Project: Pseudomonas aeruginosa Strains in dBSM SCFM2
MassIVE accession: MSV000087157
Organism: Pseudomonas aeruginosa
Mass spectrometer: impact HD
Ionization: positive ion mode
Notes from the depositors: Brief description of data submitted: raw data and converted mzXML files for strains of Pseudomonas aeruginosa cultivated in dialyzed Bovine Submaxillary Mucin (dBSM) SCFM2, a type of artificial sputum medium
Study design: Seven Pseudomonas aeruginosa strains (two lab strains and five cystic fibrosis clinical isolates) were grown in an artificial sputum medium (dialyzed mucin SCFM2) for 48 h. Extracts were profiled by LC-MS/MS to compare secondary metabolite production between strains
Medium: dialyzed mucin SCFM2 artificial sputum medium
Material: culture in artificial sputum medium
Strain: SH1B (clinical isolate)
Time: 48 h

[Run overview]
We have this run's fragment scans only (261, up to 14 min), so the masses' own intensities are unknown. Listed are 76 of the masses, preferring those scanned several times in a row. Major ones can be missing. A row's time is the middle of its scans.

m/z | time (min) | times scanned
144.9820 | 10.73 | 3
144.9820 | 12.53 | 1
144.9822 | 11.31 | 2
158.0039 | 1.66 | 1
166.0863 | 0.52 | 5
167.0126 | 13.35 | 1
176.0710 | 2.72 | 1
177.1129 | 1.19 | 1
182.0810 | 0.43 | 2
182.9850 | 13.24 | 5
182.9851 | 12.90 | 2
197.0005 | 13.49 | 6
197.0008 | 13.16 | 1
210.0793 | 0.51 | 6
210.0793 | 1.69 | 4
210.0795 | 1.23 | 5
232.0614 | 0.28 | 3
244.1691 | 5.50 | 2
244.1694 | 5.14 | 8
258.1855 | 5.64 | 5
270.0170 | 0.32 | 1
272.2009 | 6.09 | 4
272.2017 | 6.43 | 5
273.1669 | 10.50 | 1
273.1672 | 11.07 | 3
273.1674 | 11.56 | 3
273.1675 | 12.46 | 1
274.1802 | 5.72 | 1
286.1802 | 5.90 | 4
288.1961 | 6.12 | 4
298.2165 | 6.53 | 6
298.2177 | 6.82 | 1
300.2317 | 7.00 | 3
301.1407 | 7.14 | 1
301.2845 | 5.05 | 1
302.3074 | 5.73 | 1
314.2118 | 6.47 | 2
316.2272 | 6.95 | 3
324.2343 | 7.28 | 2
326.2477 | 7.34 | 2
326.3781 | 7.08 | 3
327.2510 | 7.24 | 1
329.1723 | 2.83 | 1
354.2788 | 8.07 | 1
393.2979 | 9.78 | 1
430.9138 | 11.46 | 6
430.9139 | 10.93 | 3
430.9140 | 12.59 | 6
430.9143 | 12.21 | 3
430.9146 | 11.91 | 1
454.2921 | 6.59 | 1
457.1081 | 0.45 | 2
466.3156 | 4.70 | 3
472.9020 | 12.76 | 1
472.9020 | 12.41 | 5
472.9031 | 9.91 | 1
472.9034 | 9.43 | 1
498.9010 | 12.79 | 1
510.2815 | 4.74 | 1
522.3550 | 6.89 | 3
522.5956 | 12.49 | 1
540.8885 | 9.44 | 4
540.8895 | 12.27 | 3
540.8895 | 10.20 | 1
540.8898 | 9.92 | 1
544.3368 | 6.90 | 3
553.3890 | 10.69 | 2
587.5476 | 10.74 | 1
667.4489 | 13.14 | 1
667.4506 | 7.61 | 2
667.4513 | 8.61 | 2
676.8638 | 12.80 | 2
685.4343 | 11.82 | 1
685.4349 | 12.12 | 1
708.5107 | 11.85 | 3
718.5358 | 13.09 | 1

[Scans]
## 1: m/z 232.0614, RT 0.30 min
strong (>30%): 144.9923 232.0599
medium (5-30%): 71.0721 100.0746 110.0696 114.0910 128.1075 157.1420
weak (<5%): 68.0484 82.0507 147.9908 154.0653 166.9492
[M+Na]+ of C7H15NO4S: 3[N-Morpholino]propane sulfonic acid, O=S(=O)(O)CCCN1CCOCC1. Estimated probability 0.94. Class: Oxazinanes.
Peak assignments:
68.0484 = C4H6N+
100.0746 = C5H10NO+ methylene-morpholinium
114.0910 = C6H12NO+ from *CCN1CCOCC1
128.1075 = C7H14NO+ from *CCCN1CCOCC1
144.9923 = C3H6NaO3S+
154.0653 = C6H13NNaS+
232.0599 = precursor
Possible structures for C7H15NO4S [M+Na]+ (probability):
3[N-Morpholino]propane sulfonic acid, O=S(=O)(O)CCCN1CCOCC1: 94%
other: 6%

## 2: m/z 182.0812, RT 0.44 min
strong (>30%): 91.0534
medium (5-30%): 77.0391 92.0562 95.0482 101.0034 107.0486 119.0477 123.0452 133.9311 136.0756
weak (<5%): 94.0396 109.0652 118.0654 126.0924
Neutral formula C9H11NO3 ([M+H]+); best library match Tyrosine, SMILES NC(Cc1ccc(O)cc1)C(=O)O. (Organic acids and derivatives > Carboxylic acids and derivatives).
Peak assignments:
77.0391 = C6H5+ phenyl
91.0534 = C7H7+ benzyl/tropylium
95.0482 = C6H7O+ from *c1ccc(O)cc1
107.0486 = C7H7O+ hydroxybenzyl
109.0652 = C7H9O+ from *Cc1ccc(O)cc1
118.0654 = C8H8N+
136.0756 = C8H10NO+ tyrosine immonium

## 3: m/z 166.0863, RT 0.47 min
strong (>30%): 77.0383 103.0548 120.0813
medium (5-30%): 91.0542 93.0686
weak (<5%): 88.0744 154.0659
[M+H]+ of Phenylalanine (C9H11NO2); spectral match. NC(Cc1ccccc1)C(=O)O. Belongs to Carboxylic acids and derivatives.
Peak assignments:
77.0383 = C6H5+ phenyl
91.0542 = C7H7+ benzyl/tropylium
103.0548 = C8H7+
120.0813 = C8H10N+ phenylalanine immonium

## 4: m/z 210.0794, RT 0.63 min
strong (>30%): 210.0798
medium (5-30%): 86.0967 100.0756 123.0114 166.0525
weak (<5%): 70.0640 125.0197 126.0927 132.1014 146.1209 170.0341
3[N-Morpholino]propane sulfonic acid, O=S(=O)(O)CCCN1CCOCC1 or a close isomer (C7H15NO4S, [M+H]+). Estimated probability 0.95. Class: Oxazinanes.
Peak assignments:
70.0640 = C4H8N+
86.0967 = C5H12N+
100.0756 = C5H10NO+
123.0114 = C3H7O3S+
132.1014 = C6H14NO2+
166.0525 = C5H12NO3S+
210.0798 = precursor
Possible structures for C7H15NO4S [M+H]+ (probability):
3[N-Morpholino]propane sulfonic acid, O=S(=O)(O)CCCN1CCOCC1: 46%
other: 54%

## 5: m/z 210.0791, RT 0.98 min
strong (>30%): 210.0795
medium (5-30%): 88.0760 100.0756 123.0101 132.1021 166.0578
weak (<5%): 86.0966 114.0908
3[N-Morpholino]propane sulfonic acid, O=S(=O)(O)CCCN1CCOCC1 or a close isomer (C7H15NO4S, [M+H]+). Estimated probability 0.95. Class: Oxazinanes.
Peak assignments:
86.0966 = C5H12N+
88.0760 = C4H10NO+
100.0756 = C5H10NO+
114.0908 = C6H12NO+
123.0101 = C3H7O3S+
132.1021 = C6H14NO2+
210.0795 = precursor
Possible structures for C7H15NO4S [M+H]+ (probability):
3[N-Morpholino]propane sulfonic acid, O=S(=O)(O)CCCN1CCOCC1: 48%
other: 52%

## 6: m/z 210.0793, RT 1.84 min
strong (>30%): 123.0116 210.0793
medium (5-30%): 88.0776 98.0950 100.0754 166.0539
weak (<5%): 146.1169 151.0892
3[N-Morpholino]propane sulfonic acid, O=S(=O)(O)CCCN1CCOCC1 or a close isomer (C7H15NO4S, [M+H]+). Estimated probability 0.94. Class: Oxazinanes.
Peak assignments:
100.0754 = C5H10NO+
123.0116 = C3H7O3S+
146.1169 = C7H16NO2+
166.0539 = C5H12NO3S+
210.0793 = precursor
Possible structures for C7H15NO4S [M+H]+ (probability):
3[N-Morpholino]propane sulfonic acid, O=S(=O)(O)CCCN1CCOCC1: 48%
other: 52%

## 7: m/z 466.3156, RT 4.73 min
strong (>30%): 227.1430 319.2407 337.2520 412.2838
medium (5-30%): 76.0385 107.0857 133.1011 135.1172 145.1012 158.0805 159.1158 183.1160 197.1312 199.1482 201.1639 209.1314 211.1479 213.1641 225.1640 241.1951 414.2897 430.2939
C26H43NO6, seen as [M+H]+. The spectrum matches glycocholic acid, CC(CCC(=O)NCC(=O)O)C1CCC2C3C(O)CC4CC(O)CCC4(C)C3CC(O)C12C (MSI level 2). Belongs to Lipids and lipid-like molecules / Steroids and steroid derivatives.
Peak assignments:
76.0385 = C2H6NO2+
107.0857 = C8H11+
133.1011 = C10H13+
135.1172 = C10H15+
145.1012 = C11H13+
158.0805 = C7H12NO3+ from *C(C)CCC(=O)NCC(=O)O
159.1158 = C12H15+
183.1160 = C14H15+
197.1312 = C15H17+
199.1482 = C15H19+
201.1639 = C15H21+
209.1314 = C16H17+
211.1479 = C16H19+
213.1641 = C16H21+
225.1640 = C17H21+
227.1430 = C16H19O+
241.1951 = C18H25+
319.2407 = C24H31+
337.2520 = C24H33O+
412.2838 = C26H38NO3+
430.2939 = C26H40NO4+

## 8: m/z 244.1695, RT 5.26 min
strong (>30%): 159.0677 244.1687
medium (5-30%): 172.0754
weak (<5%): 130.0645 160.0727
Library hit: HHQ; C16H21NO; [M+H]+; CCCCCCCc1cc(=O)c2ccccc2[nH]1. Belongs to Quinolines and derivatives.
Peak assignments:
130.0645 = C9H8N+
159.0677 = C10H9NO+•
172.0754 = C11H10NO+ from *CCc1cc(=O)c2ccccc2[nH]1
244.1687 = precursor

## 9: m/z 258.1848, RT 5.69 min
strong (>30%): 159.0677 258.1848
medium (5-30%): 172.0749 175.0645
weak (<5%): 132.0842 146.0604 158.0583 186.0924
[M+H]+ of C17H23NO; best candidate, uncertain: 2-n-octyl-4-hydroxyquinoline, CCCCCCCCc1cc(=O)c2ccccc2[nH]1. Estimated probability 0.63. Class: Quinolines and derivatives.
Peak assignments:
146.0604 = C9H8NO+
159.0677 = C10H9NO+•
172.0749 = C11H10NO+
258.1848 = precursor
Possible structures for C17H23NO [M+H]+ (probability):
2-n-octyl-4-hydroxyquinoline, CCCCCCCCc1cc(=O)c2ccccc2[nH]1: 63%
2-(6-methylheptyl)-1H-quinolin-4-one, CC(C)CCCCCc1cc(=O)c2ccccc2[nH]1: 5%
2-(4-methylheptyl)-1H-quinolin-4-one, CCCC(C)CCCc1cc(=O)c2ccccc2[nH]1: 4%
other: 28%

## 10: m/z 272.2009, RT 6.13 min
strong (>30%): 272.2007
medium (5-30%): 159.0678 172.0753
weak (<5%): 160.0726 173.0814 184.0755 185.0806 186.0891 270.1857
[M+H]+ of C18H25NO; best candidate, uncertain: 2-Nonylquinolin-4(1h)-One, CCCCCCCCCc1cc(=O)c2ccccc2[nH]1. Estimated probability 0.65. Class: Quinolines and derivatives.
Peak assignments:
159.0678 = C10H9NO+•
172.0753 = C11H10NO+
272.2007 = precursor
Possible structures for C18H25NO [M+H]+ (probability):
2-Nonylquinolin-4(1h)-One, CCCCCCCCCc1cc(=O)c2ccccc2[nH]1: 65%
3-methyl-2-octyl-1H-quinolin-4-one, CCCCCCCCc1[nH]c2ccccc2c(=O)c1C: 4%
other: 31%

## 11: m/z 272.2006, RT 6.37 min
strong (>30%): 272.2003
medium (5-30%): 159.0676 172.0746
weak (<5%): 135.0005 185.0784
Likely formula C18H25NO ([M+H]+, ion C18H26NO+). Estimated probability 0.89. Class: Quinolines and derivatives.
Peak assignments:
159.0676 = C10H9NO+•
172.0746 = C11H10NO+
272.2003 = precursor
Possible structures for C18H25NO [M+H]+ (probability):
2-Nonylquinolin-4(1h)-One, CCCCCCCCCc1cc(=O)c2ccccc2[nH]1: 35%
other: 65%

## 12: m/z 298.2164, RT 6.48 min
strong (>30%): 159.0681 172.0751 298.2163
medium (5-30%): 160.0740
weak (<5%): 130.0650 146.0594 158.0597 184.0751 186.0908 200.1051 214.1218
C20H27NO, [M+H]+: CCCCCCCCC=CCc1cc(=O)c2ccccc2[nH]1 or an isomer (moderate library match). Chain isomers are possible.
Peak assignments:
130.0650 = C9H8N+
158.0597 = C10H8NO+
159.0681 = C10H9NO+•
172.0751 = C11H10NO+
184.0751 = C12H10NO+
186.0908 = C12H12NO+
298.2163 = precursor

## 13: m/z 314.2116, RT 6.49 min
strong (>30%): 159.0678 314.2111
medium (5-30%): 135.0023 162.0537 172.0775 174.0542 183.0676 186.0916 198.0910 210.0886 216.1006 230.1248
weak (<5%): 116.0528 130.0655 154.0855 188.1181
Likely formula C20H27NO2 ([M+H]+, ion C20H28NO2+). Estimated probability 0.93. Class: Quinolines and derivatives.
Peak assignments:
130.0655 = C9H8N+
154.0855 = C8H12NO2+
159.0678 = C10H9NO+•
162.0537 = C9H8NO2+
174.0542 = C10H8NO2+
183.0676 = C12H9NO+•
186.0916 = C12H12NO+
198.0910 = C13H12NO+
216.1006 = C13H14NO2+
314.2111 = precursor
Possible structures for C20H27NO2 [M+H]+ (probability):
3-(3-hydroxyundec-4-enyl)-1H-quinolin-4-one, CCCCCCC=CC(O)CCc1c[nH]c2ccccc2c1=O: 8%
CCCCCCCC1OC1CCc1cc(=O)c2ccccc2[nH]1 (in silico): 3%
CCCCCCC1OC1CCCc1cc(=O)c2ccccc2[nH]1 (in silico): 3%
other: 86%

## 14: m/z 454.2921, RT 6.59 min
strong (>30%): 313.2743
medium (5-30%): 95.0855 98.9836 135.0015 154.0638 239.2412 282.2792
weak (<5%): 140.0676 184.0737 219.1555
[M+H]+ of LPE 16:0, C21H44NO7P (rule-based lipid annotation). The spectrum gives chain length, not branching or attachment site.
Peak assignments:
95.0855 = C7H11+
98.9836 = H4O4P+
282.2792 = C18H36NO+
313.2743 = C19H37O3+

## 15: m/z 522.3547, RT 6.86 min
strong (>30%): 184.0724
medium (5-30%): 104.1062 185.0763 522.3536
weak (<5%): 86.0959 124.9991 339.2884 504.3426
Level 3: LPC 18:1 | C26H52NO7P | [M+H]+.
Peak assignments:
86.0959 = C5H12N+
104.1062 = C5H14NO+
124.9991 = C2H6O4P+
184.0724 = C5H15NO4P+
522.3536 = precursor

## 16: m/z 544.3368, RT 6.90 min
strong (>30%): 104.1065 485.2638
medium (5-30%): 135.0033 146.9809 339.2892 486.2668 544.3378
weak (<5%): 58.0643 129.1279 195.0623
Elutes with scan 15, and together they fit one molecule, C26H52NO7P, as [M+H]+ there and [M+Na]+ here. That would make the ion C26H52NNaO7P+.
Peak assignments:
104.1065 = C5H14NO+
146.9809 = C2H5NaO4P+
339.2892 = C21H39O3+
485.2638 = C23H43NaO7P+
544.3378 = precursor

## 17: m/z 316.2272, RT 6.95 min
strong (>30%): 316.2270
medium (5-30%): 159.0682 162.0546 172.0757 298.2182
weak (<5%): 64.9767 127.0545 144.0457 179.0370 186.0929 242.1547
Likely formula C20H29NO2 ([M+H]+, ion C20H30NO2+). Estimated probability 0.96. Class: Quinolines and derivatives.
Peak assignments:
127.0545 = C10H7+
159.0682 = C10H9NO+•
162.0546 = C9H8NO2+
172.0757 = C11H10NO+
316.2270 = precursor
Possible structures for C20H29NO2 [M+H]+ (probability):
CCCCCCCCCCCc1cc(O)c2ccccc2[n+]1[O-] (in silico): 13%
other: 87%

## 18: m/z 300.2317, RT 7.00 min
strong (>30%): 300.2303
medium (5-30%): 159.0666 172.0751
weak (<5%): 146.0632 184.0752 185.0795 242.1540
Likely formula C20H29NO ([M+H]+, ion C20H30NO+). Estimated probability 0.85. Class: Quinolines and derivatives. A better scan would help confirm this.
Peak assignments:
159.0666 = C10H9NO+•
172.0751 = C11H10NO+
242.1540 = C16H20NO+
300.2303 = precursor

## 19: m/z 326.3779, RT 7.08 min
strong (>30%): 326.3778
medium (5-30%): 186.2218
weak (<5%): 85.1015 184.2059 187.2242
Didecyl-dimethylammonium, CCCCCCCCCC[N+](C)(C)CCCCCCCCCC or a close isomer (C22H48N, [M]+). Estimated probability 0.96. Class: Organonitrogen compounds.
Peak assignments:
85.1015 = C6H13+
184.2059 = C12H26N+
186.2218 = C12H28N+
326.3778 = precursor

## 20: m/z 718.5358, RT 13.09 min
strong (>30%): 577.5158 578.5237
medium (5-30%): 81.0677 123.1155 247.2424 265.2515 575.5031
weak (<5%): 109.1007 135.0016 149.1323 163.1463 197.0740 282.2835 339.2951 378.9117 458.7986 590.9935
Fragments are those of a phosphatidylethanolamine. Mass fits PE 34:1, C39H76NO8P, as [M+H]+.
Peak assignments:
109.1007 = C8H13+
247.2424 = C18H31+
265.2515 = C18H33O+
575.5031 = C37H67O4+
577.5158 = C37H69O4+
578.5237 = C33H73NO4P+

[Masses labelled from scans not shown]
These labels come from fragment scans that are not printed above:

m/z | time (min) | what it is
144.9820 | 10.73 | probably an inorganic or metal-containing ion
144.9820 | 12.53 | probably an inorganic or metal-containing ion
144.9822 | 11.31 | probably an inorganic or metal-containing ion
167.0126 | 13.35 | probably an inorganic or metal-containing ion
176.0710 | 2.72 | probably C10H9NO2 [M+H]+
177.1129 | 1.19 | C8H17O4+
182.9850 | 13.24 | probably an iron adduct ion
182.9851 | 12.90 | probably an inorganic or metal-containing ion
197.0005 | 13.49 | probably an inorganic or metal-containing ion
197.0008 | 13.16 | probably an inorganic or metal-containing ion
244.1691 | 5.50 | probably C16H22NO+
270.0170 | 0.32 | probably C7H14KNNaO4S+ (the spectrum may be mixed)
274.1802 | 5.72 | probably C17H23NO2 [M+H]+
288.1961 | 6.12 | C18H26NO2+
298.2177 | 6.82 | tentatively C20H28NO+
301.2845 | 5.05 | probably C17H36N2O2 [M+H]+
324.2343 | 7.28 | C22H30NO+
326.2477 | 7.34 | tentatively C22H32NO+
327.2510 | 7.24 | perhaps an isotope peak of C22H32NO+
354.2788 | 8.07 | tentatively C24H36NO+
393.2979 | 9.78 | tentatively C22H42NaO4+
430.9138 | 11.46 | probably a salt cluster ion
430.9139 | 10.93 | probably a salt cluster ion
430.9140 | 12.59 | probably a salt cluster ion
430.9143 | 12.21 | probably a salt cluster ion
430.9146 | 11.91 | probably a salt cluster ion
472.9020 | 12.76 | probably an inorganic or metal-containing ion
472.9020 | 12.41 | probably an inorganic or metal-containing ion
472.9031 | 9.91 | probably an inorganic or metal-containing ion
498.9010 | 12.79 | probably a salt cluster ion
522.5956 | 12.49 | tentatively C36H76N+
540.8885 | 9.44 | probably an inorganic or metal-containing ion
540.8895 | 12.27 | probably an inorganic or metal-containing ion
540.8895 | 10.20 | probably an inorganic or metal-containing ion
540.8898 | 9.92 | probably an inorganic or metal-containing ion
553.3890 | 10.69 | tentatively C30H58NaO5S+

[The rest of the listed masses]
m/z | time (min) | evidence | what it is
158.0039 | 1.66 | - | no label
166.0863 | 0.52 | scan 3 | putatively Phenylalanine, C9H11NO2 [M+H]+
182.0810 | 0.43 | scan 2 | putatively Tyrosine, C9H11NO3 [M+H]+
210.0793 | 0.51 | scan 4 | 3[N-Morpholino]propane sulfonic acid or an isomer, C7H15NO4S [M+H]+, usually a lab contaminant
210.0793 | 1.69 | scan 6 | 3[N-Morpholino]propane sulfonic acid or an isomer, C7H15NO4S [M+H]+, usually a lab contaminant
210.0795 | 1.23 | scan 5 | 3[N-Morpholino]propane sulfonic acid or an isomer, C7H15NO4S [M+H]+, usually a lab contaminant
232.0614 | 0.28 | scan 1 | 3[N-Morpholino]propane sulfonic acid, C7H15NO4S [M+Na]+, usually a lab contaminant
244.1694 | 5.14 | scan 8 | putatively HHQ, C16H21NO [M+H]+
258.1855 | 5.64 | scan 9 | tentatively 2-n-octyl-4-hydroxyquinoline, C17H23NO [M+H]+
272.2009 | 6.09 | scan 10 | tentatively 2-Nonylquinolin-4(1h)-One, C18H25NO [M+H]+
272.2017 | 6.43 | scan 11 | probably C18H25NO [M+H]+
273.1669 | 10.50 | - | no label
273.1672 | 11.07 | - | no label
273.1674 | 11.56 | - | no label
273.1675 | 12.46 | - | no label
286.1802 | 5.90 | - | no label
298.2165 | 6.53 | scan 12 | tentatively CCCCCCCCC=CCc1cc(=O)c2ccccc2[nH]1 or an isomer, C20H27NO [M+H]+
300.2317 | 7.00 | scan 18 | probably C20H29NO [M+H]+
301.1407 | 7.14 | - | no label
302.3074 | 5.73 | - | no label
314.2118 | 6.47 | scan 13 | probably C20H27NO2 [M+H]+
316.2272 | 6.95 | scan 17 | probably C20H29NO2 [M+H]+
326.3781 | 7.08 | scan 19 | Didecyl-dimethylammonium or an isomer, C22H48N [M]+, usually a lab contaminant
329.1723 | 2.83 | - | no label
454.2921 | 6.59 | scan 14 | LPE 16:0, C21H44NO7P [M+H]+
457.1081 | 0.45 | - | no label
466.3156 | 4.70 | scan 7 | putatively glycocholic acid, C26H43NO6 [M+H]+
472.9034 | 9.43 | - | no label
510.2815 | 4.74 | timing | probably [M+2Na-H]+ of the molecule that gives 466.3156 (putatively glycocholic acid)
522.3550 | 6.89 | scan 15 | LPC 18:1, C26H52NO7P [M+H]+
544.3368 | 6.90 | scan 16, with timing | probably [M+Na]+ of the molecule that gives 522.3550 (LPC 18:1)
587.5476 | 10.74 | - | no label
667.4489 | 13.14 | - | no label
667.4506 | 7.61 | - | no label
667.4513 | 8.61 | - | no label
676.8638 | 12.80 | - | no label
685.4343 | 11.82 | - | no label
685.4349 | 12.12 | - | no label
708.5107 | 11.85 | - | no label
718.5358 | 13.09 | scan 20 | PE 34:1, C39H76NO8P [M+H]+

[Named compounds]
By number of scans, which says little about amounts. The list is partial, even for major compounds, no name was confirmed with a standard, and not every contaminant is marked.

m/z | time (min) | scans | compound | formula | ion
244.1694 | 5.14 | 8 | putatively HHQ | C16H21NO | [M+H]+
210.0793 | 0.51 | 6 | 3[N-Morpholino]propane sulfonic acid or an isomer, usually a lab contaminant | C7H15NO4S | [M+H]+
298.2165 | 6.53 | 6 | tentatively CCCCCCCCC=CCc1cc(=O)c2ccccc2[nH]1 or an isomer | C20H27NO | [M+H]+
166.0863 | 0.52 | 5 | putatively Phenylalanine | C9H11NO2 | [M+H]+
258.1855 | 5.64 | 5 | tentatively 2-n-octyl-4-hydroxyquinoline | C17H23NO | [M+H]+
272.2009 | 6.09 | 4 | tentatively 2-Nonylquinolin-4(1h)-One | C18H25NO | [M+H]+
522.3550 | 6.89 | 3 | LPC 18:1 | C26H52NO7P | [M+H]+
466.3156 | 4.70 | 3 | putatively glycocholic acid | C26H43NO6 | [M+H]+
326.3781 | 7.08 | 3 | Didecyl-dimethylammonium or an isomer, usually a lab contaminant | C22H48N | [M]+
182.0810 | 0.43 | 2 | putatively Tyrosine | C9H11NO3 | [M+H]+
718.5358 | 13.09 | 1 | PE 34:1 | C39H76NO8P | [M+H]+
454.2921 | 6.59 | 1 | LPE 16:0 | C21H44NO7P | [M+H]+